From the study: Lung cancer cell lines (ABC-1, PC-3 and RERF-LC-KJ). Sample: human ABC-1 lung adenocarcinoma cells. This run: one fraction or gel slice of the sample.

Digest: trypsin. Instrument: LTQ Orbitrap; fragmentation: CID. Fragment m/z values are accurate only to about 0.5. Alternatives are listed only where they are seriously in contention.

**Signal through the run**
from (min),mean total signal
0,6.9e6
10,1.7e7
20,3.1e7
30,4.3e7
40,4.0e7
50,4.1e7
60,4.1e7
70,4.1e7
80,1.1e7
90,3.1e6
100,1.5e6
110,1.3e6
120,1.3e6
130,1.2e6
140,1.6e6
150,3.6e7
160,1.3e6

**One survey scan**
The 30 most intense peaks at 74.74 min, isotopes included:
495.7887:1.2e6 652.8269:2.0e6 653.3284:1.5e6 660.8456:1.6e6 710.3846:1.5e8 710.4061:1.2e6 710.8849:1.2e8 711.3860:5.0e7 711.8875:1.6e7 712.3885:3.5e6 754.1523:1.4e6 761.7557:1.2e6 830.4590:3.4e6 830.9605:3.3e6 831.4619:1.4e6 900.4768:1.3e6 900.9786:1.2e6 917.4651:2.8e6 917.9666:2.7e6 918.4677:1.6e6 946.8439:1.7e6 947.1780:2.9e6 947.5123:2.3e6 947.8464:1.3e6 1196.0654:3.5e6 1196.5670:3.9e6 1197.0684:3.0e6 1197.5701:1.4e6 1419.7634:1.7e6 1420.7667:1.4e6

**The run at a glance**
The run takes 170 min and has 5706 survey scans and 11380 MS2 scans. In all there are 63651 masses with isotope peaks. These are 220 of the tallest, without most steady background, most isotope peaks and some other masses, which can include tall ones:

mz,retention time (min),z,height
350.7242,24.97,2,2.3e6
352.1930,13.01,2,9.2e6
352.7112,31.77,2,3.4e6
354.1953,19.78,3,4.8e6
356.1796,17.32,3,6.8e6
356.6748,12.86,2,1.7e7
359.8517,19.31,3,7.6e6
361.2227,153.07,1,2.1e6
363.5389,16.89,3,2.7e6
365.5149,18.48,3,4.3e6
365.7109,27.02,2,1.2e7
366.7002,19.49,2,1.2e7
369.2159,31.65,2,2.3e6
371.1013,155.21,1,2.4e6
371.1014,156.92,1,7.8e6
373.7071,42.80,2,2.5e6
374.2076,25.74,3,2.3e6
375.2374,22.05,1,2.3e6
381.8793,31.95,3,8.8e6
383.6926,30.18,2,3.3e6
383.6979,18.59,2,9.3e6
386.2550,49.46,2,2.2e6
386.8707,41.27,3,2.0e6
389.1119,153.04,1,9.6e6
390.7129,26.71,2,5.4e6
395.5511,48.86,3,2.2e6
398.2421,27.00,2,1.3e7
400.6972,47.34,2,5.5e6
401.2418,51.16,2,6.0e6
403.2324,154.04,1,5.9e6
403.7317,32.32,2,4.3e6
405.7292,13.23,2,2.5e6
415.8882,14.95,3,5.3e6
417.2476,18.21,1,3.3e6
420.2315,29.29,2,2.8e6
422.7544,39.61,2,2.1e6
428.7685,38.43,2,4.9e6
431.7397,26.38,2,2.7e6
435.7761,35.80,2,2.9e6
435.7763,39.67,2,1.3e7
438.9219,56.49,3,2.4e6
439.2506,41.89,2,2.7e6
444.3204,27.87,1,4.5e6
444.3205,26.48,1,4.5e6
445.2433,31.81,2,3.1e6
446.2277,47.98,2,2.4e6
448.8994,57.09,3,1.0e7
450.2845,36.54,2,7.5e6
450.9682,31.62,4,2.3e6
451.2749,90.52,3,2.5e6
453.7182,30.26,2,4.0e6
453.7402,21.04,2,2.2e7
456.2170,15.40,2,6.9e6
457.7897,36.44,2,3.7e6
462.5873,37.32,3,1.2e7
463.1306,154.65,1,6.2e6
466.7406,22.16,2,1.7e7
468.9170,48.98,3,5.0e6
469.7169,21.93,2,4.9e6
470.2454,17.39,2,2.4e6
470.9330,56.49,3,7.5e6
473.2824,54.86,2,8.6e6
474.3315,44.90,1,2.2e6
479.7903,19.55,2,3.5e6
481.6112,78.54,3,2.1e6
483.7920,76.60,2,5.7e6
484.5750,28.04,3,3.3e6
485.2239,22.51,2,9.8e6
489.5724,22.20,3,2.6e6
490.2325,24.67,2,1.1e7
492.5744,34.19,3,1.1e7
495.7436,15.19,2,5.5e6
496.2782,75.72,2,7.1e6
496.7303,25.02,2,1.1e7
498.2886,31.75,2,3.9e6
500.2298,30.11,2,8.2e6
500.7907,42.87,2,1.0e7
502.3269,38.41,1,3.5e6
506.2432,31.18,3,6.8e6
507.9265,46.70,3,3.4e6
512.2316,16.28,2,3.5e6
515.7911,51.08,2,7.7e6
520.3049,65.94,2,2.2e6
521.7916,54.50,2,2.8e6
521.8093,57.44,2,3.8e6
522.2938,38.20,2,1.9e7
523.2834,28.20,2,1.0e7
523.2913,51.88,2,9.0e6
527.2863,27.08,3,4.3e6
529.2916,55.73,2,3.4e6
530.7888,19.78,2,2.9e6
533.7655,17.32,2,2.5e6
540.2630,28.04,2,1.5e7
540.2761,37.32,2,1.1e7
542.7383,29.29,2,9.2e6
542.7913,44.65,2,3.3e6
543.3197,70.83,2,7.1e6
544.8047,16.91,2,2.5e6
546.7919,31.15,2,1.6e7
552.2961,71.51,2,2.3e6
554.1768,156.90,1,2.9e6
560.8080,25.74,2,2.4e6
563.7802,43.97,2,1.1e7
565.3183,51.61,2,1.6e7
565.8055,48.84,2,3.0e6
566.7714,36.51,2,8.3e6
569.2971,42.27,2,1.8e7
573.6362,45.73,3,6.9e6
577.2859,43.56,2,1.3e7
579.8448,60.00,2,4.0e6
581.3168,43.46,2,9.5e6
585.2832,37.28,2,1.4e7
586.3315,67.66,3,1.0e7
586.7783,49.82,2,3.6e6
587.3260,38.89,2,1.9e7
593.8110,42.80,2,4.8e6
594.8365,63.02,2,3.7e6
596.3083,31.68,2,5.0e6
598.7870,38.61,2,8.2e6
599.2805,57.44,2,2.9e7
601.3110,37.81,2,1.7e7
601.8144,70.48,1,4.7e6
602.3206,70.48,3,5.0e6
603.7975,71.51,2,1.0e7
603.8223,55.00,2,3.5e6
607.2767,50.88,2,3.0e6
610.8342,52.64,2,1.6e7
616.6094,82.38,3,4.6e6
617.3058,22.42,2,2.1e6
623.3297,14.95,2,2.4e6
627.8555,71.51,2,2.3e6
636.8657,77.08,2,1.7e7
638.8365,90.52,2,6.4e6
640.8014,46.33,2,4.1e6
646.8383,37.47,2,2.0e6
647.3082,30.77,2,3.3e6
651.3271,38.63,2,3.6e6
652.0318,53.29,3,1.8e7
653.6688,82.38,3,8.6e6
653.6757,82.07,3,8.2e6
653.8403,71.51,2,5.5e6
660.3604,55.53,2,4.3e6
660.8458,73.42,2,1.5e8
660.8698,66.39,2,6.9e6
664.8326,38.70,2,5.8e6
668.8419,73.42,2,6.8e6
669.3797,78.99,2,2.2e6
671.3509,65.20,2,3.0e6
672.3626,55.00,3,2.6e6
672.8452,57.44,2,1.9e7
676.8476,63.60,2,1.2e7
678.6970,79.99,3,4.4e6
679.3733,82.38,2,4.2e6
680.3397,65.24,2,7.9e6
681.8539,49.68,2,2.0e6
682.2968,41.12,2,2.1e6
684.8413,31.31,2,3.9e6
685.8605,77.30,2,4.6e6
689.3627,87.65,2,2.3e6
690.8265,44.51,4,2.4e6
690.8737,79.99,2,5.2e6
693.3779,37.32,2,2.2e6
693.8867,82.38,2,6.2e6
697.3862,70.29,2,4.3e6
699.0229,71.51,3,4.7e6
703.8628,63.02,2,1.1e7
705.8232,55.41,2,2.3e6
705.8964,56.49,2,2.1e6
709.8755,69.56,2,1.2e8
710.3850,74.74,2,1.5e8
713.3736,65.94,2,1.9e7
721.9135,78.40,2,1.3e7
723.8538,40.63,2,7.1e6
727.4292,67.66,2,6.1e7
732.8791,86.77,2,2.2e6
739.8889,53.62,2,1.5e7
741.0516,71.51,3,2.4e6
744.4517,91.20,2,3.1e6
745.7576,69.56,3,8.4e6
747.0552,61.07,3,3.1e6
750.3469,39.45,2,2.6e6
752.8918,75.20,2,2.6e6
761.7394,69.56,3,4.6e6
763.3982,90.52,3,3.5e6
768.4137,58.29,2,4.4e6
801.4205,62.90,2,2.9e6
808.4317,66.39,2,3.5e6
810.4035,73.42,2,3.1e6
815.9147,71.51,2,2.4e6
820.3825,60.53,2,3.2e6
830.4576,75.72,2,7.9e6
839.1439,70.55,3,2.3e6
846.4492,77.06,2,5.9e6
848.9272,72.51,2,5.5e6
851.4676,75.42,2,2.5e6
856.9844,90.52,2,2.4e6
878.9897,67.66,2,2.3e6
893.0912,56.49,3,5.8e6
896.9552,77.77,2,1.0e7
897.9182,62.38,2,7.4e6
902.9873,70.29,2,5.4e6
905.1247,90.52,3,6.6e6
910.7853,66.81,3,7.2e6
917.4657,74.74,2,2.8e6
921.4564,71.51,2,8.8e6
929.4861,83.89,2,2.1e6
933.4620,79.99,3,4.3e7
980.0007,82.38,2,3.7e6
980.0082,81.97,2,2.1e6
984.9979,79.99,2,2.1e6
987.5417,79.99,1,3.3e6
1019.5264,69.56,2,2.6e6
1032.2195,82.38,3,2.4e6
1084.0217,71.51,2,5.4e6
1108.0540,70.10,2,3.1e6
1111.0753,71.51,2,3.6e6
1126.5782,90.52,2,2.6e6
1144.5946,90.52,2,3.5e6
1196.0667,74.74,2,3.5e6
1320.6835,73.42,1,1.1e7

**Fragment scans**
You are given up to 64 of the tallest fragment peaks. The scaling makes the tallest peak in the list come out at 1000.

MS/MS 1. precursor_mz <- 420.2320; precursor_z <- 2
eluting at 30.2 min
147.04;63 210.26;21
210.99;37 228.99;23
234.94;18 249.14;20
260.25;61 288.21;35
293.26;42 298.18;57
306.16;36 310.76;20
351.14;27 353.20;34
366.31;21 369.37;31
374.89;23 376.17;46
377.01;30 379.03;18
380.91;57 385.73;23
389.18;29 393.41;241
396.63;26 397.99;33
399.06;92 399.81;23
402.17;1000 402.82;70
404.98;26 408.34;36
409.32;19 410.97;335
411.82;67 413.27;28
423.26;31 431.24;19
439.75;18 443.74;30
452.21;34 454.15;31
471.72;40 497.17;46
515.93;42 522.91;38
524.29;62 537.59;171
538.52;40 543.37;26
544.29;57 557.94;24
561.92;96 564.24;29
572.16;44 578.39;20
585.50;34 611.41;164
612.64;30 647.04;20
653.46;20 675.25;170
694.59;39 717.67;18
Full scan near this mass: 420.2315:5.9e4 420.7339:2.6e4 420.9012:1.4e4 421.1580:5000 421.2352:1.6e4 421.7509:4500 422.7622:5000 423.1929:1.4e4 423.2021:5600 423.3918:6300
Candidate: EVSTYIK (95%)
Protein: Elongation factor 1-alpha 1 (EEF1A1, P68104) (or a close relative)
Annotated peaks: [(147.04, "y1 +K"), (260.25, "y2 +I"), (423.26, "y3 +Y"), (524.29, "y4 +T"), (611.41, "y5 +S"), (228.99, "b2 +EV"), (298.18, "b3-18"), (399.06, "b4-18"), (675.25, "b6-18"), (288.21, "a3"), (410.97, "precursor-18^2+")]

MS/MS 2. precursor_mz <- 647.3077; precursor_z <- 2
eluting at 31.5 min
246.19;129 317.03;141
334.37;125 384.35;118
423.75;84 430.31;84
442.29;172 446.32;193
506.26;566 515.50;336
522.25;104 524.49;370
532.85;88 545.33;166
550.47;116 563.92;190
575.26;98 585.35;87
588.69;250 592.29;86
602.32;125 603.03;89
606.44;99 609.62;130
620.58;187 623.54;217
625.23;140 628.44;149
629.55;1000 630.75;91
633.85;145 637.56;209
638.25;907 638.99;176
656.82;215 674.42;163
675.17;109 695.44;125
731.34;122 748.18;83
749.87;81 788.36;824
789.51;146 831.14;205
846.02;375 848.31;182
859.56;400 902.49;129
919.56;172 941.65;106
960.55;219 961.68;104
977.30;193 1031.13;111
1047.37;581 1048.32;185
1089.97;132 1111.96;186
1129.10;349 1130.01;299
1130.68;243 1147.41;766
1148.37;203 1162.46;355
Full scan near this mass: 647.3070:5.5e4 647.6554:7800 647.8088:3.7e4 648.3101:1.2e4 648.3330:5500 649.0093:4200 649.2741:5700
Candidate: MDSTANEVEAVK (99%)
Protein: Protein disulfide-isomerase (P4HB, P07237)
Annotated peaks: [(246.19, "y2 +VK"), (446.32, "y4 +EA"), (545.33, "y5 +V"), (674.42, "y6 +E"), (788.36, "y7 +N"), (859.56, "y8 +A"), (430.31, "y8^2+"), (960.55, "y9 +T"), (1047.37, "y10 +S"), (524.49, "y10^2+"), (1162.46, "y11 +D"), (506.26, "b5"), (848.31, "b8 +NEV"), (977.30, "b9 +E"), (1147.41, "b11 +AV"), (731.34, "b7-18"), (638.25, "precursor-18^2+"), (789.51, "y7 M+1"), (961.68, "y9 M+1"), (1148.37, "b11 M+1")]

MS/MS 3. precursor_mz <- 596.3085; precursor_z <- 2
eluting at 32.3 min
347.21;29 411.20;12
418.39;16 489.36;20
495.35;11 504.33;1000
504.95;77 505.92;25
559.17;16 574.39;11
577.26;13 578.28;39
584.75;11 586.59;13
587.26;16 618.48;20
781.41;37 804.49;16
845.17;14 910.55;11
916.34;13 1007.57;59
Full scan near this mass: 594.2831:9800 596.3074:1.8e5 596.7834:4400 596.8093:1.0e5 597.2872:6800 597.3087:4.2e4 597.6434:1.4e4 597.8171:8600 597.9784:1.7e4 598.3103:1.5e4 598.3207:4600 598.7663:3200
Candidate: LAPEYEAAATR (99%)
Protein: Protein disulfide-isomerase A3 (PDIA3, P30101)
Annotated peaks: [(347.21, "y3 +ATR"), (618.48, "y6 +EAA"), (781.41, "y7 +Y"), (1007.57, "y9 +PE"), (504.33, "y9^2+"), (574.39, "b5")]

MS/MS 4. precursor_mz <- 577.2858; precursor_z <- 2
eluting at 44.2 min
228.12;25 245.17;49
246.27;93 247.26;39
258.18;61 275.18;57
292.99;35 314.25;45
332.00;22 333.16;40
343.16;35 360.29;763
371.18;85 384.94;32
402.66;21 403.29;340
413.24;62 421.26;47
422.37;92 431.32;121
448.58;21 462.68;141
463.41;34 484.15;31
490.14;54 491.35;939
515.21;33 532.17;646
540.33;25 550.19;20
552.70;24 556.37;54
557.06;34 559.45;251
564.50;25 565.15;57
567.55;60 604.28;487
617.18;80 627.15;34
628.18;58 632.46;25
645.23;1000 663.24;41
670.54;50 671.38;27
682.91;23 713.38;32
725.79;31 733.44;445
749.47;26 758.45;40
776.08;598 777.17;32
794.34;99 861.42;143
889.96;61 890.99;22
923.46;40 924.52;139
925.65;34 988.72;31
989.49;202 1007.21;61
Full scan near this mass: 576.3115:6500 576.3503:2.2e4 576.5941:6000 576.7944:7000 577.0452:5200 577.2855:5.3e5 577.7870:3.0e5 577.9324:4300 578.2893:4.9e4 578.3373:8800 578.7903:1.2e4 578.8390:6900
Candidate: EYQELMNVK (99%)
Protein: Keratin, type II cytoskeletal 8 (KRT8, P05787) (or a close relative)
Annotated peaks: [(246.27, "y2 +VK"), (360.29, "y3 +N"), (491.35, "y4 +M"), (604.28, "y5 +L"), (733.44, "y6 +E"), (861.42, "y7 +Q"), (431.32, "y7^2+"), (292.99, "b2 +EY"), (421.26, "b3 +Q"), (550.19, "b4 +E"), (663.24, "b5 +L"), (794.34, "b6 +M"), (422.37, "y7-18^2+"), (275.18, "b2-18"), (403.29, "b3-18"), (532.17, "b4-18"), (645.23, "b5-18"), (989.49, "b8-18")]

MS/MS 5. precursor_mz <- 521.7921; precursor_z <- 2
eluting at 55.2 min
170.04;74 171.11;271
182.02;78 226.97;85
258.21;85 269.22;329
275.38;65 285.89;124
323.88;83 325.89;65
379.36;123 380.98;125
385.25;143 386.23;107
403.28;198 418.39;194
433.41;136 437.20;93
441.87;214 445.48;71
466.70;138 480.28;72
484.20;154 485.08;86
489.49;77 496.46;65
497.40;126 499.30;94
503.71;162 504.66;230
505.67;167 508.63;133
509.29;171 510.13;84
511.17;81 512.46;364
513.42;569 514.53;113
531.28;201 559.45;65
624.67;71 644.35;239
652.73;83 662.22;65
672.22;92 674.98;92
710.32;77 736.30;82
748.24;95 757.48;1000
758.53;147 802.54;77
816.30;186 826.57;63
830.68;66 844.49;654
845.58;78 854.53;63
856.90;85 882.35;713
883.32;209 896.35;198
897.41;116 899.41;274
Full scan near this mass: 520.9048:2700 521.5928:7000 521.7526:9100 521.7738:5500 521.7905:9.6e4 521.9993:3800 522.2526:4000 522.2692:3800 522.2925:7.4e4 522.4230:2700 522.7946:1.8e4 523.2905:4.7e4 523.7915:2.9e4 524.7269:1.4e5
Candidate: NGVQLQQQK (98%)
Protein: Syncoilin (SYNC, Q9H7C4)
Annotated peaks: [(275.38, "y2 +QK"), (403.28, "y3 +Q"), (531.28, "y4 +Q"), (644.35, "y5 +L"), (896.35, "b8"), (385.25, "y3-18"), (854.53, "y7-17"), (897.41, "b8 M+1")]

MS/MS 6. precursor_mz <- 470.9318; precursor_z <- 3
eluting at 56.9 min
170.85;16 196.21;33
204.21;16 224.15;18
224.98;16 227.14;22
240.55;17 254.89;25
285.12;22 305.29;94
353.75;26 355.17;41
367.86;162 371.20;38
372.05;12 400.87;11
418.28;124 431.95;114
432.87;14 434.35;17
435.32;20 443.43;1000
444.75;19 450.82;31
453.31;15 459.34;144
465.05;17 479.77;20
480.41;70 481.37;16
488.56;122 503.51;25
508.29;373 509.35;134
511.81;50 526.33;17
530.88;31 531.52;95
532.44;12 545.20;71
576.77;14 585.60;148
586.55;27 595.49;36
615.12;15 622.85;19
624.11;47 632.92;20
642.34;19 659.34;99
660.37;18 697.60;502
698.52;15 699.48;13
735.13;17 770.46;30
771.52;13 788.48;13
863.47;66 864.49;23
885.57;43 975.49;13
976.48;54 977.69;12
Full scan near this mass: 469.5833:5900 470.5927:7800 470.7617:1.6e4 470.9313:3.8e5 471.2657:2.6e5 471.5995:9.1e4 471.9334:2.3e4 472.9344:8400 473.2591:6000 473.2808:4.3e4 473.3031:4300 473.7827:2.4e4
Candidate: QLFHPEQLITGK (80%); QIFHPEQLITGK (20%)
I/L variants: identical fragment masses.
Protein: Tubulin alpha-1A chain (TUBA1A, Q71U36) (or a close relative)
Annotated peaks for the first candidate: [(305.29, "y3 +TGK"), (418.28, "y4 +I"), (531.52, "y5 +L"), (659.34, "y6 +Q"), (885.57, "y8 +PE"), (443.43, "y8^2+"), (511.81, "y9^2+ +H"), (585.60, "y10^2+ +F"), (770.46, "y7-18"), (371.20, "b3-18"), (508.29, "b4-18"), (367.86, "b6-18^2+"), (863.47, "b7-17"), (431.95, "b7-18^2+"), (976.48, "b8-17"), (488.56, "b8-18^2+"), (372.05, "b3-18 M+1"), (509.35, "b4-18 M+1"), (532.44, "y5 M+1"), (660.37, "y6 M+1"), (771.52, "y7-18 M+1"), (864.49, "b7-17 M+1")]

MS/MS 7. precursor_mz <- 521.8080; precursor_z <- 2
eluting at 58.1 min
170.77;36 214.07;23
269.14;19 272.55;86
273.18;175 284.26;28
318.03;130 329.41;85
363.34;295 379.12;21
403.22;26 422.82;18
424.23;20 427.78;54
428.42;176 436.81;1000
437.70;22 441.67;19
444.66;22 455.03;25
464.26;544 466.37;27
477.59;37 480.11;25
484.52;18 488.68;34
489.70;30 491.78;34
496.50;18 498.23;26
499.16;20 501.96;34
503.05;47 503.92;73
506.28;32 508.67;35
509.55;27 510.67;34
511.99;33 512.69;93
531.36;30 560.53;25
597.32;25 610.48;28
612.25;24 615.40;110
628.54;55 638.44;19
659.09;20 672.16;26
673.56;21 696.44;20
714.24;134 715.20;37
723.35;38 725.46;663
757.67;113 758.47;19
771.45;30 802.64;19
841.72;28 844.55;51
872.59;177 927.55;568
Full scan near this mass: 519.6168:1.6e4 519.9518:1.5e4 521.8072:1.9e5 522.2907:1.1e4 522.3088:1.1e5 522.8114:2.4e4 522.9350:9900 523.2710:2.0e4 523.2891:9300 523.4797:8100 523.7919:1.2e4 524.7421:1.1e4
Candidate: AVFPSIVGRP (99%)
Protein: Actin, cytoplasmic 2 (ACTG1, P63261) (or a close relative)
Annotated peaks: [(329.41, "y3 +GRP"), (428.42, "y4 +V"), (628.54, "y6 +SI"), (725.46, "y7 +P"), (363.34, "y7^2+"), (872.59, "y8 +F"), (436.81, "y8^2+"), (318.03, "b3 +AVF"), (615.40, "b6 +PSI"), (714.24, "b7 +V"), (771.45, "b8 +G"), (927.55, "b9 +R"), (464.26, "b9^2+"), (610.48, "y6-18"), (597.32, "b6-18"), (696.44, "b7-18"), (512.69, "precursor-18^2+"), (715.20, "b7 M+1")]

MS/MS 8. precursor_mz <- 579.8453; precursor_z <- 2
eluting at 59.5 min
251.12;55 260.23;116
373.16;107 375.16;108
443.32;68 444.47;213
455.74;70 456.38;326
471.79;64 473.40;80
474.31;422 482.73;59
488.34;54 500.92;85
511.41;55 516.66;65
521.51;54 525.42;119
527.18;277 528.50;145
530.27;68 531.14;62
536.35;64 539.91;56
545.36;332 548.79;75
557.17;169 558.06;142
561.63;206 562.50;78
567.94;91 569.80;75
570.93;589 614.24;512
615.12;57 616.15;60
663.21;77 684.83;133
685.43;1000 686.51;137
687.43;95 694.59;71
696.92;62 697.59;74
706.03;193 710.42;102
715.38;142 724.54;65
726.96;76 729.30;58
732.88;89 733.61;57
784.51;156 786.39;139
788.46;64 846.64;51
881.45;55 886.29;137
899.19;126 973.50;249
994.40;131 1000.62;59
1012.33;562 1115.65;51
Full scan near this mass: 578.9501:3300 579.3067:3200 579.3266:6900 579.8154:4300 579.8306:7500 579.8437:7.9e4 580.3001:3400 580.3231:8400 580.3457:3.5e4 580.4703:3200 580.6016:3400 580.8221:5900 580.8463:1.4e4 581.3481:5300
Candidate: GTDTVAGLALIK (99%)
Protein: Nicotinamide phosphoribosyltransferase (NAMPT, P43490)
Annotated peaks: [(260.23, "y2 +IK"), (373.16, "y3 +L"), (444.47, "y4 +A"), (557.17, "y5 +L"), (614.24, "y6 +G"), (685.43, "y7 +A"), (784.51, "y8 +V"), (443.32, "y9^2+ +T"), (1000.62, "y10 +D"), (500.92, "y10^2+"), (375.16, "b4"), (474.31, "b5 +V"), (545.36, "b6 +A"), (715.38, "b8 +GL"), (786.39, "b9 +A"), (1012.33, "b11 +LI"), (456.38, "b5-18"), (527.18, "b6-18"), (881.45, "b10-18"), (994.40, "b11-18"), (570.93, "precursor-18^2+"), (615.12, "y6 M+1"), (686.51, "y7 M+1")]

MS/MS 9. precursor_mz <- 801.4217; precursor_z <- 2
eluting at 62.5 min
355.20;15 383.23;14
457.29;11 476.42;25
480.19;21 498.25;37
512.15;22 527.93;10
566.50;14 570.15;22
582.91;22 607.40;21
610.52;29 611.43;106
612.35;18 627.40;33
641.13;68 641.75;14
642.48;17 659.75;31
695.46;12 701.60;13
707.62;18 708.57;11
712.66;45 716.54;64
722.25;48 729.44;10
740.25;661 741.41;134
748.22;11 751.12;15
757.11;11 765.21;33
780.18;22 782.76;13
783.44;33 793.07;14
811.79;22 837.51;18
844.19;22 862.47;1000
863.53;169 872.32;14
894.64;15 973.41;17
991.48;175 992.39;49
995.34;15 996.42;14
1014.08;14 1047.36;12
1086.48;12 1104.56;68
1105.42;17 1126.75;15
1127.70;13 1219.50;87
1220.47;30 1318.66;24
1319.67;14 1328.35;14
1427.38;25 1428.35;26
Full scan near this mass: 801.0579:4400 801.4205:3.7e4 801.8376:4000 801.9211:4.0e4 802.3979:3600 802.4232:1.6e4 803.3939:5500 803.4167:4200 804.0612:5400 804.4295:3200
Candidate: AVLVDLEPGTMDSVR (99%)
Protein: Tubulin beta-4B chain (TUBB4B, P68371) (or a close relative)
Annotated peaks: [(476.42, "y4"), (607.40, "y5 +M"), (765.21, "y7 +GT"), (862.47, "y8 +P"), (991.48, "y9 +E"), (1104.56, "y10 +L"), (1219.50, "y11 +D"), (610.52, "y11^2+"), (1318.66, "y12 +V"), (659.75, "y12^2+"), (716.54, "y13^2+ +L"), (498.25, "b5"), (611.43, "b6 +L"), (740.25, "b7 +E"), (480.19, "b5-18"), (722.25, "b7-18"), (612.35, "b6 M+1"), (741.41, "b7 M+1"), (863.53, "y8 M+1"), (992.39, "y9 M+1"), (1105.42, "y10 M+1"), (1220.47, "y11 M+1"), (1319.67, "y12 M+1")]

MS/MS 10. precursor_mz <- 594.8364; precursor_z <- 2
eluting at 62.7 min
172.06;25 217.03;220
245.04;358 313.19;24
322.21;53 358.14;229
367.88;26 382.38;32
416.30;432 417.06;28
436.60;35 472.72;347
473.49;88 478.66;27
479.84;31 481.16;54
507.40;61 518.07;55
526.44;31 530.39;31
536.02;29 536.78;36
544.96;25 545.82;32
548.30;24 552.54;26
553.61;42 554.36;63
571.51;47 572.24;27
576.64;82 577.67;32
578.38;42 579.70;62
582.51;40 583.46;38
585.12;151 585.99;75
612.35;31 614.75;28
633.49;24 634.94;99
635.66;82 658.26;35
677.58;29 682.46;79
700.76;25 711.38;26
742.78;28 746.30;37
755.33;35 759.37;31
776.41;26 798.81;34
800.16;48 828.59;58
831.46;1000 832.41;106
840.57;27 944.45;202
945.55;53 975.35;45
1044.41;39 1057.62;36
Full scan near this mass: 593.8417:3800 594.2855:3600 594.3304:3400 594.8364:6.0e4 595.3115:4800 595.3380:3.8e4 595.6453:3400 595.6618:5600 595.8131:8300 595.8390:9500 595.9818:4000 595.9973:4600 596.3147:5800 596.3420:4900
Candidate: MILPVGAANFR (99%)
Protein: Alpha-enolase (ENO1, P06733)
Annotated peaks: [(322.21, "y2 +FR"), (507.40, "y4 +AN"), (578.38, "y5 +A"), (831.46, "y8 +PVG"), (416.30, "y8^2+"), (944.45, "y9 +L"), (472.72, "y9^2+"), (1057.62, "y10 +I"), (245.04, "b2 +MI"), (358.14, "b3 +L"), (554.36, "b5 +PV"), (682.46, "b7 +GA"), (217.03, "a2"), (832.41, "y8 M+1"), (945.55, "y9 M+1")]

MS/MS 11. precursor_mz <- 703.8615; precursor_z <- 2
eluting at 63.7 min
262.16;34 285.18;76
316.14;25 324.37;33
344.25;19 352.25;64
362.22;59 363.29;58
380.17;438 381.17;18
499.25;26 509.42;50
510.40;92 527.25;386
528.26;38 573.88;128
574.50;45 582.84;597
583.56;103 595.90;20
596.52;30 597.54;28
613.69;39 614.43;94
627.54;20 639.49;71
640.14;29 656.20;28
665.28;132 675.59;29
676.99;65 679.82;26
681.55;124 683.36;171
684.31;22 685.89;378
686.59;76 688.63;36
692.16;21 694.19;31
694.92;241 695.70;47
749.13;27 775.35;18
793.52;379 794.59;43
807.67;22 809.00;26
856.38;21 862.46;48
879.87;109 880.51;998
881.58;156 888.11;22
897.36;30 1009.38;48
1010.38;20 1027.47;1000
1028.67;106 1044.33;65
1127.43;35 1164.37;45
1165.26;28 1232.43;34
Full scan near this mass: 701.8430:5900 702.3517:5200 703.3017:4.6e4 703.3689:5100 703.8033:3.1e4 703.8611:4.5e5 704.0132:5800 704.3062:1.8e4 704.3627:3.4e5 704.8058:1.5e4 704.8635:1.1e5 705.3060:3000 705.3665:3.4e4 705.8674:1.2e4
Candidate: (+42.01)-SIHFSSPVFTSR (99%)
Protein: Keratin, type II cytoskeletal 7 (KRT7, P08729) (or a close relative)
Annotated peaks: [(262.16, "y2 +SR"), (510.40, "y4 +FT"), (793.52, "y7 +SPV"), (880.51, "y8 +S"), (1027.47, "y9 +F"), (582.84, "y10^2+ +H"), (639.49, "y11^2+ +I"), (380.17, "b3 +(+42.01)-SIH"), (527.25, "b4 +F"), (614.43, "b5 +S"), (897.36, "b8 +SPV"), (1232.43, "b11 +FTS"), (775.35, "y7-18"), (862.46, "y8-18"), (362.22, "b3-18"), (509.42, "b4-18"), (683.36, "b6-18"), (1127.43, "b10-18"), (352.25, "a3"), (499.25, "a4"), (694.92, "precursor-18^2+"), (381.17, "b3 M+1"), (528.26, "b4 M+1"), (684.31, "b6-18 M+1"), (794.59, "y7 M+1"), (881.58, "y8 M+1"), (1028.67, "y9 M+1")]

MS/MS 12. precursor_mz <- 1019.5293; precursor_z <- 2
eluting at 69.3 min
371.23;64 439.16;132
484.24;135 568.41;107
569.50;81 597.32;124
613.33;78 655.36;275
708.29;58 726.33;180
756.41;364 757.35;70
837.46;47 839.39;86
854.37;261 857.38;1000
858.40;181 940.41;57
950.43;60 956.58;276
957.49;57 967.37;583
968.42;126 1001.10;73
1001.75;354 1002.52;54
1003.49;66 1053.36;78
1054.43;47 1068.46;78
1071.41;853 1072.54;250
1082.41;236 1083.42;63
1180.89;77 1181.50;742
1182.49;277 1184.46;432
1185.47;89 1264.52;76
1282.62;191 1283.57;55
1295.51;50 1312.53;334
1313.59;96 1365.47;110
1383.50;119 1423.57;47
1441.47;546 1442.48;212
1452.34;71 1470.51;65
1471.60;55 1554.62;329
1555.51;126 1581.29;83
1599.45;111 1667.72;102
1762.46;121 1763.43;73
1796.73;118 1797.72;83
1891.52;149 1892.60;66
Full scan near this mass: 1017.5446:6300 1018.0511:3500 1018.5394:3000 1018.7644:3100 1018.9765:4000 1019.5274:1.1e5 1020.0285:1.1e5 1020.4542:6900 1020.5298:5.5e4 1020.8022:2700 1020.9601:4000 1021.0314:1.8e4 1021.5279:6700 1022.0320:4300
Candidate: IQEIIEQLDVTTSEYEK (99%)
Protein: 60 kDa heat shock protein, mitochondrial (HSPD1, P10809)
Annotated peaks: [(439.16, "y3 +YEK"), (568.41, "y4 +E"), (655.36, "y5 +S"), (756.41, "y6 +T"), (857.38, "y7 +T"), (956.58, "y8 +V"), (1071.41, "y9 +D"), (1184.46, "y10 +L"), (1312.53, "y11 +Q"), (1441.47, "y12 +E"), (1554.62, "y13 +I"), (1667.72, "y14 +I"), (1796.73, "y15 +E"), (371.23, "b3 +IQE"), (484.24, "b4 +I"), (597.32, "b5 +I"), (726.33, "b6 +E"), (854.37, "b7 +Q"), (967.37, "b8 +L"), (1082.41, "b9 +D"), (1181.50, "b10 +V"), (1282.62, "b11 +T"), (1383.50, "b12 +T"), (1470.51, "b13 +S"), (839.39, "y7-18"), (1053.36, "y9-18"), (1295.51, "y11-17"), (1423.57, "y12-18"), (708.29, "b6-18"), (837.46, "b7-17"), (950.43, "b8-17"), (1264.52, "b11-18"), (1365.47, "b12-18"), (757.35, "y6 M+1"), (858.40, "y7 M+1"), (957.49, "y8 M+1"), (968.42, "b8 M+1"), (1072.54, "y9 M+1"), (1083.42, "b9 M+1"), (1182.49, "b10 M+1"), (1185.47, "y10 M+1"), (1283.57, "b11 M+1"), (1313.59, "y11 M+1"), (1442.48, "y12 M+1"), (1471.60, "b13 M+1"), (1555.51, "y13 M+1"), (1797.72, "y15 M+1")]

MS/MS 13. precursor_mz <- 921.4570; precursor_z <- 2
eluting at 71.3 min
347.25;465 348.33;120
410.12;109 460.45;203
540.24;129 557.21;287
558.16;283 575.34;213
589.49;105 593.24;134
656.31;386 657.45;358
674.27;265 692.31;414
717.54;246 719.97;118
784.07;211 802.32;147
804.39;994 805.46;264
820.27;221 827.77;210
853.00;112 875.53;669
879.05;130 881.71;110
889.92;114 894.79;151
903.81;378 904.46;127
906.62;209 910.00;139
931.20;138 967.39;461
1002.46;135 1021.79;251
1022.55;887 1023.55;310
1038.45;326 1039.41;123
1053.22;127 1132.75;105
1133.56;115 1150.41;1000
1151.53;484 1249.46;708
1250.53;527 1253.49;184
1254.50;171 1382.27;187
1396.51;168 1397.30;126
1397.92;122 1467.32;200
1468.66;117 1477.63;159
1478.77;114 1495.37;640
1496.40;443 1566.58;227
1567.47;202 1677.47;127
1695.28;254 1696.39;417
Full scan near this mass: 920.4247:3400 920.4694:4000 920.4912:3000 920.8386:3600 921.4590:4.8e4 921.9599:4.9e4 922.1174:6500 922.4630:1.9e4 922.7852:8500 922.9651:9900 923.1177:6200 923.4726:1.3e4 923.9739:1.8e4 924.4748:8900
Candidate: STGEAFVQFASQEIAEK (99%)
Protein: Heterogeneous nuclear ribonucleoprotein H (HNRNPH1, P31943) (or a close relative)
Annotated peaks: [(347.25, "y3 +AEK"), (460.45, "y4 +I"), (589.49, "y5 +E"), (717.54, "y6 +Q"), (804.39, "y7 +S"), (875.53, "y8 +A"), (1022.55, "y9 +F"), (1150.41, "y10 +Q"), (1249.46, "y11 +V"), (1396.51, "y12 +F"), (593.24, "b6"), (692.31, "b7 +V"), (820.27, "b8 +Q"), (967.39, "b9 +F"), (1038.45, "b10 +A"), (1253.49, "b12 +SQ"), (1566.58, "b15 +EIA"), (1133.56, "y10-17"), (575.34, "b6-18"), (674.27, "b7-18"), (802.32, "b8-18"), (1477.63, "b14-18"), (805.46, "y7 M+1"), (1023.55, "y9 M+1"), (1039.41, "b10 M+1"), (1151.53, "y10 M+1"), (1250.53, "y11 M+1"), (1254.50, "b12 M+1"), (1478.77, "b14-18 M+1"), (1567.47, "b15 M+1")]

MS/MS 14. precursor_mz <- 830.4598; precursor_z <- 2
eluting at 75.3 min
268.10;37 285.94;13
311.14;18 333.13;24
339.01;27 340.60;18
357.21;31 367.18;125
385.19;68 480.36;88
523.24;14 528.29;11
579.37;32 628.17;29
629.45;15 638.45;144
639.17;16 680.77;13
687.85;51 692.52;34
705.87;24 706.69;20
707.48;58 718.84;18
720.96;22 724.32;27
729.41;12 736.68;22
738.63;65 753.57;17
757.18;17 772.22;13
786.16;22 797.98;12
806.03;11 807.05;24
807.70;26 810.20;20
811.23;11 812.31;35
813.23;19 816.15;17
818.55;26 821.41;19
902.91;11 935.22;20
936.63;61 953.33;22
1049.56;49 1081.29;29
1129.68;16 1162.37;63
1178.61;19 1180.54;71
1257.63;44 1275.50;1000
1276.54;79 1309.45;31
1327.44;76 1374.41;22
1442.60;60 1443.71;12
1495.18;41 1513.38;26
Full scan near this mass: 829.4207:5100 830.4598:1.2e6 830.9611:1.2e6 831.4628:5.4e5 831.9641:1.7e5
Candidate: ALTVPELTQQVFDAK (99%)
Protein: Tubulin beta chain (TUBB, P07437)
Annotated peaks: [(333.13, "y3 +DAK"), (480.36, "y4 +F"), (579.37, "y5 +V"), (1049.56, "y9"), (1275.50, "y11 +PE"), (638.45, "y11^2+"), (687.85, "y12^2+ +V"), (738.63, "y13^2+ +T"), (385.19, "b4"), (724.32, "b7 +PEL"), (953.33, "b9 +TQ"), (1180.54, "b11 +QV"), (1442.60, "b13 +FD"), (1257.63, "y11-18"), (268.10, "b3-18"), (367.18, "b4-18"), (357.21, "a4"), (1276.54, "y11 M+1"), (1443.71, "b13 M+1")]

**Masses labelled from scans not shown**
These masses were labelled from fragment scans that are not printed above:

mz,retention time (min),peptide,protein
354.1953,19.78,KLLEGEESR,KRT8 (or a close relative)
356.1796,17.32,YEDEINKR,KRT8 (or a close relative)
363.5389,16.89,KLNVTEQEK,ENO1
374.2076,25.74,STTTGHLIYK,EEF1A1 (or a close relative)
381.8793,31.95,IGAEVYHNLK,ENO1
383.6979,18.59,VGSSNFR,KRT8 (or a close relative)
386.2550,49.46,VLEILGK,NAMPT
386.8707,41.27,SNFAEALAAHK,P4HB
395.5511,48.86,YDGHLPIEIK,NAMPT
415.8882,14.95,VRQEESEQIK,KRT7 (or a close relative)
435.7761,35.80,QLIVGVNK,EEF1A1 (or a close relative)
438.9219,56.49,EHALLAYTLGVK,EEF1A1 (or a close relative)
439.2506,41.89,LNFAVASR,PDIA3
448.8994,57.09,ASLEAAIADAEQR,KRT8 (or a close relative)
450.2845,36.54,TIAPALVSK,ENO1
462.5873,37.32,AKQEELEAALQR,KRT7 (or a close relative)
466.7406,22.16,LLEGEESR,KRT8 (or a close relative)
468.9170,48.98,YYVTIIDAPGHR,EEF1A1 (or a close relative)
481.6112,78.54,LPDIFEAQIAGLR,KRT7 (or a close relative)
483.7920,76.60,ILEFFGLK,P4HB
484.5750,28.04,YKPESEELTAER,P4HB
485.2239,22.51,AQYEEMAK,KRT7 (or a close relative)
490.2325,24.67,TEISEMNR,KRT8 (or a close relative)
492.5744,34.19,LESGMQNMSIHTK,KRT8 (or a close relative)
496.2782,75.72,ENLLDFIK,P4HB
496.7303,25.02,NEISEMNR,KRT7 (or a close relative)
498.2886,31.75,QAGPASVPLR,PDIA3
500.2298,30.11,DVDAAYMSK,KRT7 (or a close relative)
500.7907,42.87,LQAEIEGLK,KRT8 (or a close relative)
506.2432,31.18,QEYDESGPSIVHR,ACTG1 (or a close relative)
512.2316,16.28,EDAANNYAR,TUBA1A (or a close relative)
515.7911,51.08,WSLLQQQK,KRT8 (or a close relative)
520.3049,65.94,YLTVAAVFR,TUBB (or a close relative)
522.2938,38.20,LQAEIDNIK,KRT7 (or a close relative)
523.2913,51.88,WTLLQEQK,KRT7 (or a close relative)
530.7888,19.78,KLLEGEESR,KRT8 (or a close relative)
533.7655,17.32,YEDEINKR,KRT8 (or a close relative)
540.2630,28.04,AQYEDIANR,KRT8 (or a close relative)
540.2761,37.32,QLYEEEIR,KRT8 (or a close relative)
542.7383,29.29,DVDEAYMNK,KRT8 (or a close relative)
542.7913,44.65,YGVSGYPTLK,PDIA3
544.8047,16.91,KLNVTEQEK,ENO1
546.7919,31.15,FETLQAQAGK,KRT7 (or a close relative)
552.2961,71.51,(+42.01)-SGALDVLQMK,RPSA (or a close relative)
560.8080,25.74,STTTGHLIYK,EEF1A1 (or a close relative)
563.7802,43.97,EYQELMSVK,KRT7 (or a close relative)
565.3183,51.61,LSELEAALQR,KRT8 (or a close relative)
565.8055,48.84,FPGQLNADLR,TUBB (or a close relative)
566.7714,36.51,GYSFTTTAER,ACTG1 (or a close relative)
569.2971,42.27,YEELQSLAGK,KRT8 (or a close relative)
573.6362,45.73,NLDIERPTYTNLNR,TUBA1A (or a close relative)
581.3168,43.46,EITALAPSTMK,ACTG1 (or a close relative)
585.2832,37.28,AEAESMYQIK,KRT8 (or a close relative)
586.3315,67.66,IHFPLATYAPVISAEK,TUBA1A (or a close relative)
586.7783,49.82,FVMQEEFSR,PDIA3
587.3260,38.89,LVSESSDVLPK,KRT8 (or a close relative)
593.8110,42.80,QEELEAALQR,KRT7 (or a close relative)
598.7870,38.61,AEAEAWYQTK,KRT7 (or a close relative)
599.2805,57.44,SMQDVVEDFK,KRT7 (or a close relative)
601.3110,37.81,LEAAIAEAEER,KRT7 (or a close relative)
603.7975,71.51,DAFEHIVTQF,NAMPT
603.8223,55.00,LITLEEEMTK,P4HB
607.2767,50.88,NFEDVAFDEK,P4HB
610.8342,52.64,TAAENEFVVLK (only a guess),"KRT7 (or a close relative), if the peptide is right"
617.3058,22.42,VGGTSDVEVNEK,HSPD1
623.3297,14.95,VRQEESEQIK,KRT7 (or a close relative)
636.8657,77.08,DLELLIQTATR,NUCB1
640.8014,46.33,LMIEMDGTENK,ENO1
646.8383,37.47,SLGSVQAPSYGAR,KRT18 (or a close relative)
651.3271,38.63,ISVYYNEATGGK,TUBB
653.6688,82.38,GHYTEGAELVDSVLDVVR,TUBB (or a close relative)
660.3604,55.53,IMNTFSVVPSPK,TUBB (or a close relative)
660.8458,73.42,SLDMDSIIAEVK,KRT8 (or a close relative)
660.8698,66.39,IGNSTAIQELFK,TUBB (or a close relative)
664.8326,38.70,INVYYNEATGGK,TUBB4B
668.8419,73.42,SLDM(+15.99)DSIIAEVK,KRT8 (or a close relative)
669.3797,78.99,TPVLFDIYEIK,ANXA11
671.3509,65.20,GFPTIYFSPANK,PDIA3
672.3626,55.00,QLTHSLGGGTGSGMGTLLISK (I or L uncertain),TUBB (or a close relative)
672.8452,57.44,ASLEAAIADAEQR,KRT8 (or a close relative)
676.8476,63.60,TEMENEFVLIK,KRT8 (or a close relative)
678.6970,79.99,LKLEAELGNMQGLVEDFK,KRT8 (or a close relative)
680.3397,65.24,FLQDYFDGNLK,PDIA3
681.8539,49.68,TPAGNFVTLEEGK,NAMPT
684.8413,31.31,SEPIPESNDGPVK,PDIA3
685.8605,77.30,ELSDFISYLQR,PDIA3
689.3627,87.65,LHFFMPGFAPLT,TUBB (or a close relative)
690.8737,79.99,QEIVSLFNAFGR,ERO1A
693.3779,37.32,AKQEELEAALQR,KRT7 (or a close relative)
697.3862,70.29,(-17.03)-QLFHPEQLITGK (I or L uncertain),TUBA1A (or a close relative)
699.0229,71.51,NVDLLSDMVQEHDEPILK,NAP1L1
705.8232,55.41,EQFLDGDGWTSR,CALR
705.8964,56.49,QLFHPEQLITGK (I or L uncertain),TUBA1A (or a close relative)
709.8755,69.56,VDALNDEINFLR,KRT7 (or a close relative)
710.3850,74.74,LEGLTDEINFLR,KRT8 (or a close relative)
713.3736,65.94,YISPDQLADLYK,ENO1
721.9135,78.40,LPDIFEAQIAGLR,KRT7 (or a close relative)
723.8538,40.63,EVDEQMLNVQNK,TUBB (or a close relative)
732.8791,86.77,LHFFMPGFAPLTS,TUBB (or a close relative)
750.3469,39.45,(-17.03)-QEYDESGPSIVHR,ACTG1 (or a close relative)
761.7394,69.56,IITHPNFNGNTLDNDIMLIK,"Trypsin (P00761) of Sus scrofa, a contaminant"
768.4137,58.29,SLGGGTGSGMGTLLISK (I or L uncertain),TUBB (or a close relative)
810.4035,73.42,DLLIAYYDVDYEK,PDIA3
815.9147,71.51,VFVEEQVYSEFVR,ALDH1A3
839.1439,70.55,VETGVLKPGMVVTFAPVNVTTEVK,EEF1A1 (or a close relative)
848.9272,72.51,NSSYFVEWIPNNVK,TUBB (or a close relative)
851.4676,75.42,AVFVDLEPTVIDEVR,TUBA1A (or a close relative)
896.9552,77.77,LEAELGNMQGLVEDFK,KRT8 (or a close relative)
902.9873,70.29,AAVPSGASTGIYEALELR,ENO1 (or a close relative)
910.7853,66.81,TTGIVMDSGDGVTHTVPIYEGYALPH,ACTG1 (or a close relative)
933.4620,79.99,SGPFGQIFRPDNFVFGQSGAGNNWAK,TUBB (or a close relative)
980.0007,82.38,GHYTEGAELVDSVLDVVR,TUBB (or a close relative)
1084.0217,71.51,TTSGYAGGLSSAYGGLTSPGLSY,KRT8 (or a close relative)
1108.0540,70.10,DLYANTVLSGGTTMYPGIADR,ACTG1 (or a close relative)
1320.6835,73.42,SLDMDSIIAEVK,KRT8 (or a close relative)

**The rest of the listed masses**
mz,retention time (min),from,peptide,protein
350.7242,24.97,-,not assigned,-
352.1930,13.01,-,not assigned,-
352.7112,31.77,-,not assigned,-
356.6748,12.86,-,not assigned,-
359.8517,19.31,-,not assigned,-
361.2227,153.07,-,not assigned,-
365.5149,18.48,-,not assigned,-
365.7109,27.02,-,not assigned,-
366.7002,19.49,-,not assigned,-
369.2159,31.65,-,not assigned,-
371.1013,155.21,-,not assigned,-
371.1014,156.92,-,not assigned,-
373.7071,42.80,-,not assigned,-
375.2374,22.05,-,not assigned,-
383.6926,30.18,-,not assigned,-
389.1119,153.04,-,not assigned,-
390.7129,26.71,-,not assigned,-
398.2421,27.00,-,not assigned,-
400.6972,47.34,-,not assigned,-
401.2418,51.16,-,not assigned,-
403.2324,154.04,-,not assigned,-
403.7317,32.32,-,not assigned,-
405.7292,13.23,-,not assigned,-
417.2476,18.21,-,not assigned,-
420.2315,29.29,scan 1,EVSTYIK,EEF1A1 (or a close relative)
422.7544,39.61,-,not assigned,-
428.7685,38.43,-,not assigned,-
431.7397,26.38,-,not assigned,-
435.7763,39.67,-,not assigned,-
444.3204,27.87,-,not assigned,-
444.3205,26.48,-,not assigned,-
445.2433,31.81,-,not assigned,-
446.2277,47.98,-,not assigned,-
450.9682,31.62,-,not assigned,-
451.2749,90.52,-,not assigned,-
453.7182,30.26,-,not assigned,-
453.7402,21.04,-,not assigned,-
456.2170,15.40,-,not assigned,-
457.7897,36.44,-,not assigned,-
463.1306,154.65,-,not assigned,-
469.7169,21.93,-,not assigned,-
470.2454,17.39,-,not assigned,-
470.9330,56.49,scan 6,QLFHPEQLITGK (I or L uncertain),TUBA1A (or a close relative)
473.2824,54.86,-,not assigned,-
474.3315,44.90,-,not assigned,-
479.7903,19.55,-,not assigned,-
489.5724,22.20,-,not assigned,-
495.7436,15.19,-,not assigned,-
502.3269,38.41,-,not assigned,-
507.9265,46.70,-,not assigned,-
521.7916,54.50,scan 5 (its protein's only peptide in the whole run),NGVQLQQQK,SYNC (rests on one peptide)
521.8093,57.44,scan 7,AVFPSIVGRP,ACTG1 (or a close relative)
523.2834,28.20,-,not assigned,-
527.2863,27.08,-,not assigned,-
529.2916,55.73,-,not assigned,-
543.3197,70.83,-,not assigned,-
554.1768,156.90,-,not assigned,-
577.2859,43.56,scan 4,EYQELMNVK,KRT8 (or a close relative)
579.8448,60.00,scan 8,GTDTVAGLALIK,NAMPT
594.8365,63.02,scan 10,MILPVGAANFR,ENO1
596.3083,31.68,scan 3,LAPEYEAAATR,PDIA3
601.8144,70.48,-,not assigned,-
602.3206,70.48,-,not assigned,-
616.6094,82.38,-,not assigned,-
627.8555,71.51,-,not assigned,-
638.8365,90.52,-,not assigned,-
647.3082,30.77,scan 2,MDSTANEVEAVK,P4HB
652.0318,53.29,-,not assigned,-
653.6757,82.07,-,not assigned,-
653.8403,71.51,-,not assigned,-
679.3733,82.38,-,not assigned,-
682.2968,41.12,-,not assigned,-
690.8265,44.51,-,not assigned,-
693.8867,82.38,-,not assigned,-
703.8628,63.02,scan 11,(+42.01)-SIHFSSPVFTSR,KRT7 (or a close relative)
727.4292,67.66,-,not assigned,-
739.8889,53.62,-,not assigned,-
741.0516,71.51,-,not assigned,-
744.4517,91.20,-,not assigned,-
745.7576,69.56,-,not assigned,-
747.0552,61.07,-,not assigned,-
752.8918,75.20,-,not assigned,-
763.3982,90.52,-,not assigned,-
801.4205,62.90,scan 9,AVLVDLEPGTMDSVR,TUBB4B (or a close relative)
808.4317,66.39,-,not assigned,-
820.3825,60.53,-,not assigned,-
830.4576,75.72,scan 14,ALTVPELTQQVFDAK,TUBB
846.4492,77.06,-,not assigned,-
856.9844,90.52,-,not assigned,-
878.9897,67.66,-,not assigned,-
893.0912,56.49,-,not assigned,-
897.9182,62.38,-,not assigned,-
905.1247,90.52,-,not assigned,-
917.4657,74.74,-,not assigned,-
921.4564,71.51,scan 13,STGEAFVQFASQEIAEK,HNRNPH1 (or a close relative)
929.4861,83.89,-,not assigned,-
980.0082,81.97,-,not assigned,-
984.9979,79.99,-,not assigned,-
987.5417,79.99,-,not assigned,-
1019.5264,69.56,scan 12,IQEIIEQLDVTTSEYEK,HSPD1
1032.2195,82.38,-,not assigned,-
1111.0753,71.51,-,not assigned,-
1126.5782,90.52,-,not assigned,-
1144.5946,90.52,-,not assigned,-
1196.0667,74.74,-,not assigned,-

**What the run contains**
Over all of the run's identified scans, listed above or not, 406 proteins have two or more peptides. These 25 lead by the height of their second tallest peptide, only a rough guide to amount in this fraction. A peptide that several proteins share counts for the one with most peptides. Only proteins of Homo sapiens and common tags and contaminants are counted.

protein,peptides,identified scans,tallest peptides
"Keratin, type II cytoskeletal 8 (KRT8, P05787)",53,259,1.5e8 1.5e8 3.0e7
"Keratin, type II cytoskeletal 7 (KRT7, P08729)",29,186,1.2e8 2.9e7 1.9e7
"Actin, cytoplasmic 2 (ACTG1, P63261)",28,101,2.6e7 1.8e7 1.1e7
"Tubulin beta chain (TUBB, P07437)",37,120,4.3e7 1.2e7 7.9e6
"Tubulin alpha-1A chain (TUBA1A, Q71U36) (or a close relative)",27,81,1.8e7 1.0e7 7.8e6
"Alpha-enolase (ENO1, P06733)",23,68,1.9e7 8.8e6 7.5e6
"Elongation factor 1-alpha 1 (EEF1A1, P68104) (or a close relative)",21,44,6.8e6 6.1e6 5.0e6
"Trypsin (P00761, Sus scrofa), a common contaminant",8,14,6.6e6 5.8e6 4.6e6
"Protein disulfide-isomerase (P4HB, P07237)",33,59,7.1e6 5.7e6 3.5e6
"Protein disulfide-isomerase A3 (PDIA3, P30101)",26,63,7.9e6 5.0e6 4.6e6
"Nicotinamide phosphoribosyltransferase (NAMPT, P43490)",22,43,1.0e7 4.0e6 2.2e6
"Calreticulin (CALR, P27797)",28,44,3.0e6 2.9e6 2.3e6
"Tubulin beta-4B chain (TUBB4B, P68371)",4,23,5.8e6 2.9e6 1.7e6
"60 kDa heat shock protein, mitochondrial (HSPD1, P10809)",25,41,2.5e7 2.6e6 2.1e6
"Pyruvate kinase PKM (PKM, P14618)",33,45,2.6e6 1.9e6 1.4e6
"Keratin, type I cytoskeletal 18 (KRT18, P05783)",20,40,2.0e6 1.9e6 1.7e6
"Keratin, type I cytoskeletal 19 (KRT19, P08727)",24,35,2.0e6 1.6e6 1.3e6
"Polypyrimidine tract-binding protein 1 (PTBP1, P26599)",15,21,1.8e6 1.6e6 7.8e5
"Albumin (ALB, P02769, Bos taurus), a common contaminant",20,27,3.9e6 1.3e6 1.2e6
"SERPINE1 mRNA-binding protein 1 (SERBP1, Q8NC51)",17,22,1.1e6 1.1e6 1.0e6
"Nucleosome assembly protein 1-like 1 (NAP1L1, P55209)",7,9,4.7e6 9.9e5 6.3e5
"Serpin H1 (SERPINH1, P50454)",19,24,1.2e6 9.8e5 7.3e5
"Heterogeneous nuclear ribonucleoprotein H (HNRNPH1, P31943)",11,14,8.8e6 8.9e5 6.9e5
"Phosphoglycerate kinase 1 (PGK1, P00558)",16,18,1.4e6 8.5e5 8.4e5
"ATP synthase F(1) complex subunit alpha, mitochondrial (ATP5F1A, P25705)",19,21,1.0e6 8.3e5 8.1e5